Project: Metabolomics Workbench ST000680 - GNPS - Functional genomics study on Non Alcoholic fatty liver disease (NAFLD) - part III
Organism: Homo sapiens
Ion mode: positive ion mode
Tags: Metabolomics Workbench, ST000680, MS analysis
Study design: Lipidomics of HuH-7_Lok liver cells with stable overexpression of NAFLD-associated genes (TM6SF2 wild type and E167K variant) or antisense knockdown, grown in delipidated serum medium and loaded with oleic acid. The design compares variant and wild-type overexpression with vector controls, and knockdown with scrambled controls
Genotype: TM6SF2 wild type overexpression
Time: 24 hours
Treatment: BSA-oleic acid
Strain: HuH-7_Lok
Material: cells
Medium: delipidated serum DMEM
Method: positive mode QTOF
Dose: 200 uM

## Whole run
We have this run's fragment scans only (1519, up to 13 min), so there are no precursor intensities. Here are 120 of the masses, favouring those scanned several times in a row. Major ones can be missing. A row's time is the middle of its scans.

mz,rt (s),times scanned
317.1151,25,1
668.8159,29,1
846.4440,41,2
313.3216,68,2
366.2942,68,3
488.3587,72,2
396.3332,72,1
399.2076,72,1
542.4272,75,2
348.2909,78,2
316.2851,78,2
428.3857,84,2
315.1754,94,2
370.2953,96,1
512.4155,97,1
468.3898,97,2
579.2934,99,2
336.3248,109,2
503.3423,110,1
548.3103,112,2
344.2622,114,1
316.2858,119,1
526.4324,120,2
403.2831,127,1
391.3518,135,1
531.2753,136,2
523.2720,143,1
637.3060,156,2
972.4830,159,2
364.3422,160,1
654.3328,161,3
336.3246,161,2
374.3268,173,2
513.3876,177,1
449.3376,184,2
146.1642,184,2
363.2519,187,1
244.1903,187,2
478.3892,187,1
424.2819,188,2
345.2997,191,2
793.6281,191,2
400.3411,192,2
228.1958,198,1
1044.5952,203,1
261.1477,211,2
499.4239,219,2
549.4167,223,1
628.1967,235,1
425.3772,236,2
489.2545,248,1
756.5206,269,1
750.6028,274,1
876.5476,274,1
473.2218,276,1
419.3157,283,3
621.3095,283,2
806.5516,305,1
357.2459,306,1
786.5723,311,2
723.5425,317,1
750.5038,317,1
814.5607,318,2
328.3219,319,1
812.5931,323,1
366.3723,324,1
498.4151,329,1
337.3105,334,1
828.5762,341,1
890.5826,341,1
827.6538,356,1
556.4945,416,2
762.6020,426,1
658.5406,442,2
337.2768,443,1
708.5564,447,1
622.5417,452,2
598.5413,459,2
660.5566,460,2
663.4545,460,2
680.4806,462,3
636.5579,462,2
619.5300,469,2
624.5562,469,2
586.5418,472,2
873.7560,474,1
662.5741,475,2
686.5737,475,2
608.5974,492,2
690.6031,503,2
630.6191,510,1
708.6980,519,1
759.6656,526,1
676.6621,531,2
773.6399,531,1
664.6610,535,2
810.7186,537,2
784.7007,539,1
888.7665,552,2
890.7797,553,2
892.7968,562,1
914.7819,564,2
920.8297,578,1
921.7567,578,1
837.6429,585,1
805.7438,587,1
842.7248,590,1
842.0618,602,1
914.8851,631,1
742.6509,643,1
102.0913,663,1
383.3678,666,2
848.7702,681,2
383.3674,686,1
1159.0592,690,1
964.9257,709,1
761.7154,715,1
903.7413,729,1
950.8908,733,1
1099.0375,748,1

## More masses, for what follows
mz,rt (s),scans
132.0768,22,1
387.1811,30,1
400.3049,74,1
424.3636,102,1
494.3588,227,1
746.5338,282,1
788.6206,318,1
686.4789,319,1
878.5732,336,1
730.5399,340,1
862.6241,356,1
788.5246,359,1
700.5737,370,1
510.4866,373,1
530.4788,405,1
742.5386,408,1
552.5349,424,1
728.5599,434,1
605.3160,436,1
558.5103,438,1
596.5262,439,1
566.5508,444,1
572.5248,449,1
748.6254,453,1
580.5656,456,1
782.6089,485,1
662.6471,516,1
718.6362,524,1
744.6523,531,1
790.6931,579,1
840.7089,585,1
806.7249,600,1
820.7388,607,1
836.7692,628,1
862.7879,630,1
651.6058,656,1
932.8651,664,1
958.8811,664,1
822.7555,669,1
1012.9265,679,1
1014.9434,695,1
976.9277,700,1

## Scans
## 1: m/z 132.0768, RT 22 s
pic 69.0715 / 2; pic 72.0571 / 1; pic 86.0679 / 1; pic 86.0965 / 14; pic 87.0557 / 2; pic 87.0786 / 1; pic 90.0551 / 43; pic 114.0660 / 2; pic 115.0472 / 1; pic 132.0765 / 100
[M+H]+ of Creatine (C4H9N3O2); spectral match. CN(CC(=O)O)C(=N)N. (Organic acids and derivatives / Carboxylic acids and derivatives).
Annotated peaks: 132.0765: precursor; 114.0660: C4H8N3O+ (loss of H2O); 90.0551: C3H8NO2+ (loss of CH2N2); 87.0557: C3H7N2O+ (loss of CH3NO)

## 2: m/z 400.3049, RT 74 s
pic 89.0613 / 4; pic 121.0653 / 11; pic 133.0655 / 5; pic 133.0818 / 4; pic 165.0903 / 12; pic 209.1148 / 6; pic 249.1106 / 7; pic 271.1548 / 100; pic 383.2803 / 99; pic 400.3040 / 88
[M+NH4]+ of C22H38O5; best candidate, uncertain: Triton X-45(n=4), CC(C)(C)CC(C)(C)c1ccc(OCCOCCOCCOCCO)cc1. Confidence 0.69. Likely class: Benzene and substituted derivatives.
Annotated peaks: 400.3040: precursor; 383.2803: C22H39O5+ (loss of NH3); 271.1548: C14H23O5+; 165.0903: C10H13O2+; 133.0655: C9H9O+; 121.0653: C8H9O+
Ranked candidates for C22H38O5 [M+NH4]+: Triton X-45(n=4), CC(C)(C)CC(C)(C)c1ccc(OCCOCCOCCOCCO)cc1: 0.69; CCCCCC(C)(C)c1ccc(OCCOCCOCCOCCO)cc1: 0.03; other: 0.28

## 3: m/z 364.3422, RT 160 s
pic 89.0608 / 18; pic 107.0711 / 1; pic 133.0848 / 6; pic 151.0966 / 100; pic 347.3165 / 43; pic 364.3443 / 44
Likely 2-[2-(2-tetradecoxyethoxy)ethoxy]ethanol, CCCCCCCCCCCCCCOCCOCCOCCO or a close isomer (C20H42O4, [M+NH4]+). Confidence 0.72. Likely class: Organooxygen compounds.
Annotated peaks: 364.3443: precursor; 347.3165: C20H43O4+ (loss of NH3); 151.0966: C6H15O4+

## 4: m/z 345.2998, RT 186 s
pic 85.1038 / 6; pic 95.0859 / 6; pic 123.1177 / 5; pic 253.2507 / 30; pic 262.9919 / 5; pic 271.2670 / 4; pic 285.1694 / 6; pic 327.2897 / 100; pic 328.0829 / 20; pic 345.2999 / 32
Tentatively the lipid MG 17:0 (C20H40O4, [M+H]+). This scan alone may not settle the call. Confidence 0.58.
Annotated peaks: 345.2999: precursor; 327.2897: C20H39O3+ (loss of H2O); 95.0859: C7H11+

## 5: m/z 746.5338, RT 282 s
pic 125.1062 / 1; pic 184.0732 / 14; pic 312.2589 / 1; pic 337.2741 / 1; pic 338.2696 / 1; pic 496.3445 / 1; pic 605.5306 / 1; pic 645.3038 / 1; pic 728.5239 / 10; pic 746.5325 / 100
Probably PC 32:2;O, C40H76NO9P, as [M+H]+. Confidence 0.71.
Annotated peaks: 746.5325: precursor; 728.5239: C40H75NO8P+ (loss of H2O); 338.2696: C20H36NO3+; 337.2741: C21H37O3+; 184.0732: C5H15NO4P+

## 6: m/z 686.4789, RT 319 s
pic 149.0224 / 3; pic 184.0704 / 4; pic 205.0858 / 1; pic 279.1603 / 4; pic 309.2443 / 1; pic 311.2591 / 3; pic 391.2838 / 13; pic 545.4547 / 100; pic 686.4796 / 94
Level 3: PE 32:3 | C37H68NO8P | [M+H]+. Sum composition; the individual chains are not resolved.
Annotated peaks: 686.4796: precursor; 545.4547: C35H61O4+; 391.2838: C24H39O4+

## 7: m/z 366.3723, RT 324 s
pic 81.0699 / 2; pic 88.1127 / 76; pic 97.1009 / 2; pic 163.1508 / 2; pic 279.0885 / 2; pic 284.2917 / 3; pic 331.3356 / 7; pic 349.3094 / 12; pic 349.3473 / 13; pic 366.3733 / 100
Tentatively N-pentylnonadec-9-enamide, CCCCCCCCCC=CCCCCCCCC(=O)NCCCCC or a related isomer (C24H47NO, [M+H]+). Confidence 0.51.
Annotated peaks: 366.3733: precursor; 349.3473: C24H45O+ (loss of NH3); 331.3356: C24H43+ (loss of H2O + NH3); 88.1127: C5H14N+
Ranked candidates for C24H47NO [M+H]+: N-pentylnonadec-9-enamide, CCCCCCCCCC=CCCCCCCCC(=O)NCCCCC: 0.15; other: 0.85

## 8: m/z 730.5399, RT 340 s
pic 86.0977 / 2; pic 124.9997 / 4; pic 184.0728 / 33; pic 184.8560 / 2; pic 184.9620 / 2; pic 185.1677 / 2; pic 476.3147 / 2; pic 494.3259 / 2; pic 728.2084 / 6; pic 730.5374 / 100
Lipid: PC 32:2 (C40H76NO8P, [M+H]+).
Annotated peaks: 730.5374: precursor; 494.3259: C24H49NO7P+; 476.3147: C24H47NO6P+; 184.0728: C5H15NO4P+; 124.9997: C2H6O4P+

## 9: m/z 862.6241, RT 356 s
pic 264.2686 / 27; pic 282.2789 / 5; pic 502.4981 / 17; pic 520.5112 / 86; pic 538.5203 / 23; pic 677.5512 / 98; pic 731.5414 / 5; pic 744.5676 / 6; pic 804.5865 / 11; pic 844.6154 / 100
Tentatively the lipid Hex2Cer 34:1;O2 (C46H87NO13, [M+H]+). Confidence 0.63.
Annotated peaks: 844.6154: C46H86NO12+ (loss of H2O); 804.5865: C43H82NO12+ (loss of C3H6O); 731.5414: C44H75O8+; 538.5203: C34H68NO3+; 520.5112: C34H66NO2+; 502.4981: C34H64NO+; 282.2789: C18H36NO+; 264.2686: C18H34N+

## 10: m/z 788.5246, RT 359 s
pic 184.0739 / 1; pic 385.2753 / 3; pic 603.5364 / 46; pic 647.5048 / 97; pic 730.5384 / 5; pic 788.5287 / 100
Fragments are those of a phosphatidylethanolamine. Mass fits PE 40:8, C45H74NO8P, as [M+H]+.
Annotated peaks: 788.5287: precursor; 647.5048: C43H67O4+

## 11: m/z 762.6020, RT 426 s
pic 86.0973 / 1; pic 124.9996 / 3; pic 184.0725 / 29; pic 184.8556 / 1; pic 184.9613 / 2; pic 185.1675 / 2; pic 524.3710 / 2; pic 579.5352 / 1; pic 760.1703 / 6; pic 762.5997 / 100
PC 34:0, C42H84NO8P, [M+H]+; phosphatidylcholine by its class-specific fragments.
Annotated peaks: 762.5997: precursor; 524.3710: C26H55NO7P+; 184.0725: C5H15NO4P+; 124.9996: C2H6O4P+; 86.0973: C5H12N+

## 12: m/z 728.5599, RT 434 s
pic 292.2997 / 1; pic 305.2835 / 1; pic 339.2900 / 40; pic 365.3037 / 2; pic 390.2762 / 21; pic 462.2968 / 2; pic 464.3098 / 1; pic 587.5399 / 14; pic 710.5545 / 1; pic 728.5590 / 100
Tentatively the lipid PE O-36:3 (C41H78NO7P, [M+H]+). Confidence 0.55.
Annotated peaks: 728.5590: precursor; 587.5399: C39H71O3+; 462.2968: C23H45NO6P+; 390.2762: C20H41NO4P+; 365.3037: C23H41O3+; 339.2900: C21H39O3+

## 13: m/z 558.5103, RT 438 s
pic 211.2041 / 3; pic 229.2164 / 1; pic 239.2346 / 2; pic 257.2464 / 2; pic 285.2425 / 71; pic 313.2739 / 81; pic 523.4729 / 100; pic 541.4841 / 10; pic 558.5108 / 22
Level 3: DG 14:0_16:0 | C33H64O5 | [M+NH4]+.
Annotated peaks: 558.5108: precursor; 541.4841: C33H65O5+ (loss of NH3); 523.4729: C33H63O4+ (loss of H2O + NH3); 313.2739: C19H37O3+; 285.2425: C17H33O3+

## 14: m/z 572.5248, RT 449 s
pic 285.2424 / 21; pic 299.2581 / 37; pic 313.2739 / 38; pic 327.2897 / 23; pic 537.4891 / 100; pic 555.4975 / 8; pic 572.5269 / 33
Fragments are those of a diacylglycerol. Mass fits DG 31:0, C34H66O5, as [M+NH4]+. Only the total of carbons and double bonds is known.
Annotated peaks: 572.5269: precursor; 555.4975: C34H67O5+ (loss of NH3); 537.4891: C34H65O4+ (loss of H2O + NH3); 327.2897: C20H39O3+; 313.2739: C19H37O3+; 299.2581: C18H35O3+; 285.2424: C17H33O3+

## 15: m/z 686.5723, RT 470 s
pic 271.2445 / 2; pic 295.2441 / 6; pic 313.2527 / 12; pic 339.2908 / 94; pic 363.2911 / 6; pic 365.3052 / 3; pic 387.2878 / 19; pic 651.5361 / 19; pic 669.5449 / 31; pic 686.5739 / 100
[M+NH4]+ of DG 18:1_22:5, C43H72O5 (rule-based lipid annotation).
Annotated peaks: 686.5739: precursor; 669.5449: C43H73O5+ (loss of NH3); 651.5361: C43H71O4+ (loss of H2O + NH3); 387.2878: C25H39O3+; 339.2908: C21H39O3+; 313.2527: C22H33O+

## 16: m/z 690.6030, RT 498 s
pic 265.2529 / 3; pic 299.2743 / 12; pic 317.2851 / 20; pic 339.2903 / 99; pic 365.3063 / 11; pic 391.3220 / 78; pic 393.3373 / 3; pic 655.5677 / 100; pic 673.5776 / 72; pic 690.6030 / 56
[M+NH4]+ of DG 18:1_22:3, C43H76O5 (rule-based lipid annotation).
Annotated peaks: 690.6030: precursor; 673.5776: C43H77O5+ (loss of NH3); 655.5677: C43H75O4+ (loss of H2O + NH3); 391.3220: C25H43O3+; 365.3063: C23H41O3+; 339.2903: C21H39O3+; 317.2851: C22H37O+; 299.2743: C22H35+

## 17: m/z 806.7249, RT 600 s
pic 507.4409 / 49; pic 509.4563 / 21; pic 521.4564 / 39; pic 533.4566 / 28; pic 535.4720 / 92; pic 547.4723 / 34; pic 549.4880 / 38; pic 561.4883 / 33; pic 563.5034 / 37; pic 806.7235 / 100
triacylglycerol; TG 47:2; C50H92O6; [M+NH4]+. Sum composition; the individual chains are not resolved.
Annotated peaks: 806.7235: precursor; 563.5034: C36H67O4+; 561.4883: C36H65O4+; 549.4880: C35H65O4+; 547.4723: C35H63O4+; 535.4720: C34H63O4+; 533.4566: C34H61O4+; 521.4564: C33H61O4+; 509.4563: C32H61O4+; 507.4409: C32H59O4+

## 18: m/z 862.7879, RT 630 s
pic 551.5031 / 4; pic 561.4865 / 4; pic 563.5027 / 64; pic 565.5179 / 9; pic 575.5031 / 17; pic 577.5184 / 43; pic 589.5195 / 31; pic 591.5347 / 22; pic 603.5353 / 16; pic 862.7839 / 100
triacylglycerol; TG 51:2; C54H100O6; [M+NH4]+.
Annotated peaks: 862.7839: precursor; 603.5353: C39H71O4+; 591.5347: C38H71O4+; 589.5195: C38H69O4+; 577.5184: C37H69O4+; 575.5031: C37H67O4+; 565.5179: C36H69O4+; 563.5027: C36H67O4+; 561.4865: C36H65O4+; 551.5031: C35H67O4+

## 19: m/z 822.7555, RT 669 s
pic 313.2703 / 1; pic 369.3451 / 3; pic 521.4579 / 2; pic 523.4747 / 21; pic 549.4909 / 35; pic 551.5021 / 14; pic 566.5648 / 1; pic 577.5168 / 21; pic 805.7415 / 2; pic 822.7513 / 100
Lipid: TG 48:1 (C51H96O6, [M+NH4]+). Only the total of carbons and double bonds is known.
Annotated peaks: 822.7513: precursor; 577.5168: C37H69O4+; 551.5021: C35H67O4+; 521.4579: C33H61O4+

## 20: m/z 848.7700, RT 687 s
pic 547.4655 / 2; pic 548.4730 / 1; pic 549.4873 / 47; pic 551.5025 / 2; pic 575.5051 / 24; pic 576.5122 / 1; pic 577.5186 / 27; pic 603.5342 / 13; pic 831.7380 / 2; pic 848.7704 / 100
Lipid: TG 50:2 (C53H98O6, [M+NH4]+).
Annotated peaks: 848.7704: precursor; 603.5342: C39H71O4+; 577.5186: C37H69O4+; 575.5051: C37H67O4+; 551.5025: C35H67O4+; 549.4873: C35H65O4+

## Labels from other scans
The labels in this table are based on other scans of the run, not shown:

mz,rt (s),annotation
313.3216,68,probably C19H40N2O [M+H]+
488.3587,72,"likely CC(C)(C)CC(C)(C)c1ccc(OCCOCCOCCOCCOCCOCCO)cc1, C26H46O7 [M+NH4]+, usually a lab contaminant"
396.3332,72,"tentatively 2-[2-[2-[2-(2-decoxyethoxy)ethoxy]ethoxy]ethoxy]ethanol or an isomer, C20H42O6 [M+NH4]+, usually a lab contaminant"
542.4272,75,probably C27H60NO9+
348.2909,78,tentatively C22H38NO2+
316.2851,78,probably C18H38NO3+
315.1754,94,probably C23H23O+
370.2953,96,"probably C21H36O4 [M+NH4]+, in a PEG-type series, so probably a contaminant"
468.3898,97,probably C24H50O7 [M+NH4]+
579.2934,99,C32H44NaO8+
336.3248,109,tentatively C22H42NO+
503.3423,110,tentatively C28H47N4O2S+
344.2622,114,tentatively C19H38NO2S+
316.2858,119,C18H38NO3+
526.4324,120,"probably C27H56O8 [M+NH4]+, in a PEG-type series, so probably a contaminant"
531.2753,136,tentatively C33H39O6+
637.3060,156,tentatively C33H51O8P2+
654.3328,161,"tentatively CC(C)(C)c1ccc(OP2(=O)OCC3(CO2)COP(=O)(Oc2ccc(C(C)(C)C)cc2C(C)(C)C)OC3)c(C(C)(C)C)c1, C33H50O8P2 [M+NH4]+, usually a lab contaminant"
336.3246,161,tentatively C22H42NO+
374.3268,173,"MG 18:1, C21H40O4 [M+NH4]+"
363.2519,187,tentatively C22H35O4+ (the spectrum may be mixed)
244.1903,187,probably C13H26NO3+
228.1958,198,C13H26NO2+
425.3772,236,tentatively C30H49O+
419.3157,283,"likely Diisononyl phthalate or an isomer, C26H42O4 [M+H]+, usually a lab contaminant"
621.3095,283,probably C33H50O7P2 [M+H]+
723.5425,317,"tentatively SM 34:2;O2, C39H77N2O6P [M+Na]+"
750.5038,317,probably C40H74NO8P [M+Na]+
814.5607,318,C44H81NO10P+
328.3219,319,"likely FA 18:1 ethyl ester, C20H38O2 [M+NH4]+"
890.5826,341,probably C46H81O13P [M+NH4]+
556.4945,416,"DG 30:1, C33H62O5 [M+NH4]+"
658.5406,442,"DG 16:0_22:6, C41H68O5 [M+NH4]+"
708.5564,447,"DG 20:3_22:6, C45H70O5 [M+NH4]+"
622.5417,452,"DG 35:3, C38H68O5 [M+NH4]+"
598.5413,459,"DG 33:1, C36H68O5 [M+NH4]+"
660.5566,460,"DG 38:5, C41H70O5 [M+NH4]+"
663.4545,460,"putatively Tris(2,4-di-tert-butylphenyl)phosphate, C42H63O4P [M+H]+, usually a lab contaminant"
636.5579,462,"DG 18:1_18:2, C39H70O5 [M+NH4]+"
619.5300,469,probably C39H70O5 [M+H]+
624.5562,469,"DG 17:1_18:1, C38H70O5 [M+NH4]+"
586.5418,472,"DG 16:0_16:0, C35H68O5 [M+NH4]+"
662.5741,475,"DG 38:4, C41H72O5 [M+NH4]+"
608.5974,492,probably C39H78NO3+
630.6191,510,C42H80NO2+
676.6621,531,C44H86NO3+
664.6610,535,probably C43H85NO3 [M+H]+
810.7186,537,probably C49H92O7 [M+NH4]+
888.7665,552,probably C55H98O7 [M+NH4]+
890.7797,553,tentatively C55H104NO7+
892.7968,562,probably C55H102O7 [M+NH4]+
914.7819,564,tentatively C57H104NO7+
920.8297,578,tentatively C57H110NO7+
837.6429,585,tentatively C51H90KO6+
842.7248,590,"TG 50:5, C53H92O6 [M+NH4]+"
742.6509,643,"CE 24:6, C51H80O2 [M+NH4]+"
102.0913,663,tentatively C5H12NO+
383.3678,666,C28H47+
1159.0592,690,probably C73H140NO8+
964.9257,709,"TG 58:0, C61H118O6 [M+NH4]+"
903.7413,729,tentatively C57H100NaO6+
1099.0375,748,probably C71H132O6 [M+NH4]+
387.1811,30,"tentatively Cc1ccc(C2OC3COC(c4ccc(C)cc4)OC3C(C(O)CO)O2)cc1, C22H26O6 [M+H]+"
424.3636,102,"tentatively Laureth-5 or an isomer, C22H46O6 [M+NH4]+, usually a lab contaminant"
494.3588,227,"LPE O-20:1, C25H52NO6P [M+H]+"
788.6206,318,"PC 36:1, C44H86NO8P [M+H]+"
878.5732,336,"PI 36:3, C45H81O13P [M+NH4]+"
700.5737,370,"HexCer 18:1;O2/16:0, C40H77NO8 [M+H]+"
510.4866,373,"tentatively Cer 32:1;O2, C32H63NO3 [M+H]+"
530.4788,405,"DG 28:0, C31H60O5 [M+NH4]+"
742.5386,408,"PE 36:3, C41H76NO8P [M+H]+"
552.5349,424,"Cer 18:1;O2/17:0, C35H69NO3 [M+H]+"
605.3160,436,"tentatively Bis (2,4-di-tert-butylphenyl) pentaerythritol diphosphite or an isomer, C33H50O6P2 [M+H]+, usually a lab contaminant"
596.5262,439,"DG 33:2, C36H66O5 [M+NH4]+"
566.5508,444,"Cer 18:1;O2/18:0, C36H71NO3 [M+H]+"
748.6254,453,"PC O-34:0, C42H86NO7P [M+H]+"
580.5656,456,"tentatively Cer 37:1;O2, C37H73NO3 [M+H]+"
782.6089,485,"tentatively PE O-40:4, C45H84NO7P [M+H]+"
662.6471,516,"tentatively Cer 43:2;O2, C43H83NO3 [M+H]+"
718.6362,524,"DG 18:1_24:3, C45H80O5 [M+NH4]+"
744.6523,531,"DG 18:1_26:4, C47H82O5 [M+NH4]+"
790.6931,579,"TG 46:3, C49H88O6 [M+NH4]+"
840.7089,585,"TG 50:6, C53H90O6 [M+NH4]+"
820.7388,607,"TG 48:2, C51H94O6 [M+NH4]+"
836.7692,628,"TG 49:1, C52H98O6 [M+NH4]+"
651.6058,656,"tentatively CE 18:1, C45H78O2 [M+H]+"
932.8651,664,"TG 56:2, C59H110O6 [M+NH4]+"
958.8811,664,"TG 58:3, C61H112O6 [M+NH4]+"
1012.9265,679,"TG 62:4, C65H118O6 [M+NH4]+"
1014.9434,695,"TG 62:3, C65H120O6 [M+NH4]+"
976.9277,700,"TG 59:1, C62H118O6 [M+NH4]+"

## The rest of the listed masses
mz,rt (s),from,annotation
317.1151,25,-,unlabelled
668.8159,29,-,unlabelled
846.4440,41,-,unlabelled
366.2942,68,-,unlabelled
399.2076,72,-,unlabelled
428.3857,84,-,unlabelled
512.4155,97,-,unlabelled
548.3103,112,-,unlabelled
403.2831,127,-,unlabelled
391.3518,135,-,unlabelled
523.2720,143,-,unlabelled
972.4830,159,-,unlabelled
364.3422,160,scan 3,"likely 2-[2-(2-tetradecoxyethoxy)ethoxy]ethanol or an isomer, C20H42O4 [M+NH4]+, usually a lab contaminant"
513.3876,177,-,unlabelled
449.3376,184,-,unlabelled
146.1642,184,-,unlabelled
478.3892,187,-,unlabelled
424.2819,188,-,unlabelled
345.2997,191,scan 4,"tentatively MG 17:0, C20H40O4 [M+H]+"
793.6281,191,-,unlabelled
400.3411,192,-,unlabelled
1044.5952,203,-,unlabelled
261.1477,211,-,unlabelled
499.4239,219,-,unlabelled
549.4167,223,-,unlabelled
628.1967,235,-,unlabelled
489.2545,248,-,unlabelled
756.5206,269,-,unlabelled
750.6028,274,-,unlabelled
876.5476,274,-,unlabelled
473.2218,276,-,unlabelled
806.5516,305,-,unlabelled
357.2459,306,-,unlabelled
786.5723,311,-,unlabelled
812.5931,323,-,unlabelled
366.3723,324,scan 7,"tentatively N-pentylnonadec-9-enamide or an isomer, C24H47NO [M+H]+"
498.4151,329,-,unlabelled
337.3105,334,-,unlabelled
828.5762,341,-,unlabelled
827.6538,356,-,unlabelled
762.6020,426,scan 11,"PC 34:0, C42H84NO8P [M+H]+"
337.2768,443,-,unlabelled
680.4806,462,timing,"probably [M+NH4]+ of the molecule that gives 663.4545 (putatively Tris(2,4-di-tert-butylphenyl)phosphate), usually a lab contaminant"
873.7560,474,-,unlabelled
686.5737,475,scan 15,"DG 18:1_22:5, C43H72O5 [M+NH4]+"
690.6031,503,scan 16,"DG 18:1_22:3, C43H76O5 [M+NH4]+"
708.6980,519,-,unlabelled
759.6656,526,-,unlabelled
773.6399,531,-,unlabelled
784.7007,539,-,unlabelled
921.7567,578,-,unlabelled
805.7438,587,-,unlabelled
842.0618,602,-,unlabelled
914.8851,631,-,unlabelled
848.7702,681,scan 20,"TG 50:2, C53H98O6 [M+NH4]+"
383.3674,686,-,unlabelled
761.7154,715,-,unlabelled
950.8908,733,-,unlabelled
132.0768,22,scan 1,"putatively Creatine, C4H9N3O2 [M+H]+"
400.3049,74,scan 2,"tentatively Triton X-45(n=4), C22H38O5 [M+NH4]+, usually a lab contaminant"
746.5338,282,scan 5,"likely PC 32:2;O, C40H76NO9P [M+H]+"
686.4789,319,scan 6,"PE 32:3, C37H68NO8P [M+H]+"
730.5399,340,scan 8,"PC 32:2, C40H76NO8P [M+H]+"
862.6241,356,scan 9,"tentatively Hex2Cer 34:1;O2, C46H87NO13 [M+H]+"
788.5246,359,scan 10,"PE 40:8, C45H74NO8P [M+H]+"
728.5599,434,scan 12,"tentatively PE O-36:3, C41H78NO7P [M+H]+"
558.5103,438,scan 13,"DG 14:0_16:0, C33H64O5 [M+NH4]+"
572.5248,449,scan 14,"DG 31:0, C34H66O5 [M+NH4]+"
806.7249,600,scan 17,"TG 47:2, C50H92O6 [M+NH4]+"
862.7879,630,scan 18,"TG 51:2, C54H100O6 [M+NH4]+"
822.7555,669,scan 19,"TG 48:1, C51H96O6 [M+NH4]+"

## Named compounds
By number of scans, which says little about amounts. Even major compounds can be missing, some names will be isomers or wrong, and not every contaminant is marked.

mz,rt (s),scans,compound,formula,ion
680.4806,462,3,"putatively Tris(2,4-di-tert-butylphenyl)phosphate, usually a lab contaminant",C42H63O4P,probably [M+NH4]+
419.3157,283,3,"likely Diisononyl phthalate or an isomer, usually a lab contaminant",C26H42O4,[M+H]+
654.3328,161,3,"tentatively CC(C)(C)c1ccc(OP2(=O)OCC3(CO2)COP(=O)(Oc2ccc(C(C)(C)C)cc2C(C)(C)C)OC3)c(C(C)(C)C)c1, usually a lab contaminant",C33H50O8P2,[M+NH4]+
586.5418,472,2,DG 16:0_16:0,C35H68O5,[M+NH4]+
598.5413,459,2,DG 33:1,C36H68O5,[M+NH4]+
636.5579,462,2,DG 18:1_18:2,C39H70O5,[M+NH4]+
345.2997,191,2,tentatively MG 17:0,C20H40O4,[M+H]+
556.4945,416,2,DG 30:1,C33H62O5,[M+NH4]+
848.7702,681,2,TG 50:2,C53H98O6,[M+NH4]+
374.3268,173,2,MG 18:1,C21H40O4,[M+NH4]+
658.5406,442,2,DG 16:0_22:6,C41H68O5,[M+NH4]+
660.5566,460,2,DG 38:5,C41H70O5,[M+NH4]+
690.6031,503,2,DG 18:1_22:3,C43H76O5,[M+NH4]+
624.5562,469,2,DG 17:1_18:1,C38H70O5,[M+NH4]+
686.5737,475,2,DG 18:1_22:5,C43H72O5,[M+NH4]+
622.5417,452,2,DG 35:3,C38H68O5,[M+NH4]+
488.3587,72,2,"likely CC(C)(C)CC(C)(C)c1ccc(OCCOCCOCCOCCOCCOCCO)cc1, usually a lab contaminant",C26H46O7,[M+NH4]+
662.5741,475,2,DG 38:4,C41H72O5,[M+NH4]+
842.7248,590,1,TG 50:5,C53H92O6,[M+NH4]+
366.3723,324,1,tentatively N-pentylnonadec-9-enamide or an isomer,C24H47NO,[M+H]+
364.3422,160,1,"likely 2-[2-(2-tetradecoxyethoxy)ethoxy]ethanol or an isomer, usually a lab contaminant",C20H42O4,[M+NH4]+
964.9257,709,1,TG 58:0,C61H118O6,[M+NH4]+
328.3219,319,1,likely FA 18:1 ethyl ester,C20H38O2,[M+NH4]+
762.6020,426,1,PC 34:0,C42H84NO8P,[M+H]+
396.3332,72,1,"tentatively 2-[2-[2-[2-(2-decoxyethoxy)ethoxy]ethoxy]ethoxy]ethanol or an isomer, usually a lab contaminant",C20H42O6,[M+NH4]+
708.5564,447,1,DG 20:3_22:6,C45H70O5,[M+NH4]+
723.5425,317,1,tentatively SM 34:2;O2,C39H77N2O6P,[M+Na]+
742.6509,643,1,CE 24:6,C51H80O2,[M+NH4]+
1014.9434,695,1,TG 62:3,C65H120O6,[M+NH4]+
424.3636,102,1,"tentatively Laureth-5 or an isomer, usually a lab contaminant",C22H46O6,[M+NH4]+
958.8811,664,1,TG 58:3,C61H112O6,[M+NH4]+
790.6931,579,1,TG 46:3,C49H88O6,[M+NH4]+
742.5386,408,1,PE 36:3,C41H76NO8P,[M+H]+
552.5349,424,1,Cer 18:1;O2/17:0,C35H69NO3,[M+H]+
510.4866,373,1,tentatively Cer 32:1;O2,C32H63NO3,[M+H]+
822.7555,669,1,TG 48:1,C51H96O6,[M+NH4]+
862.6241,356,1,tentatively Hex2Cer 34:1;O2,C46H87NO13,[M+H]+
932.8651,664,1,TG 56:2,C59H110O6,[M+NH4]+
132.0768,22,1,putatively Creatine,C4H9N3O2,[M+H]+
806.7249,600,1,TG 47:2,C50H92O6,[M+NH4]+
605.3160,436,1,"tentatively Bis (2,4-di-tert-butylphenyl) pentaerythritol diphosphite or an isomer, usually a lab contaminant",C33H50O6P2,[M+H]+
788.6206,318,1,PC 36:1,C44H86NO8P,[M+H]+
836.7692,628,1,TG 49:1,C52H98O6,[M+NH4]+
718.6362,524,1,DG 18:1_24:3,C45H80O5,[M+NH4]+
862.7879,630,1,TG 51:2,C54H100O6,[M+NH4]+
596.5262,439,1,DG 33:2,C36H66O5,[M+NH4]+
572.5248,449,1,DG 31:0,C34H66O5,[M+NH4]+
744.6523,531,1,DG 18:1_26:4,C47H82O5,[M+NH4]+
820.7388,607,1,TG 48:2,C51H94O6,[M+NH4]+
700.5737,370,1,HexCer 18:1;O2/16:0,C40H77NO8,[M+H]+
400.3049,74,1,"tentatively Triton X-45(n=4), usually a lab contaminant",C22H38O5,[M+NH4]+
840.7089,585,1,TG 50:6,C53H90O6,[M+NH4]+
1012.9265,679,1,TG 62:4,C65H118O6,[M+NH4]+
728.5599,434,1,tentatively PE O-36:3,C41H78NO7P,[M+H]+
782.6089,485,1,tentatively PE O-40:4,C45H84NO7P,[M+H]+
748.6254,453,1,PC O-34:0,C42H86NO7P,[M+H]+
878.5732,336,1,PI 36:3,C45H81O13P,[M+NH4]+
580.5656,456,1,tentatively Cer 37:1;O2,C37H73NO3,[M+H]+
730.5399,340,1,PC 32:2,C40H76NO8P,[M+H]+
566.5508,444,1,Cer 18:1;O2/18:0,C36H71NO3,[M+H]+
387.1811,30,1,tentatively Cc1ccc(C2OC3COC(c4ccc(C)cc4)OC3C(C(O)CO)O2)cc1,C22H26O6,[M+H]+
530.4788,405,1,DG 28:0,C31H60O5,[M+NH4]+
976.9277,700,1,TG 59:1,C62H118O6,[M+NH4]+
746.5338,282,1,likely PC 32:2;O,C40H76NO9P,[M+H]+
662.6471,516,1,tentatively Cer 43:2;O2,C43H83NO3,[M+H]+
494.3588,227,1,LPE O-20:1,C25H52NO6P,[M+H]+
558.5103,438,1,DG 14:0_16:0,C33H64O5,[M+NH4]+
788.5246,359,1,PE 40:8,C45H74NO8P,[M+H]+
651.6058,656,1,tentatively CE 18:1,C45H78O2,[M+H]+
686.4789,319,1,PE 32:3,C37H68NO8P,[M+H]+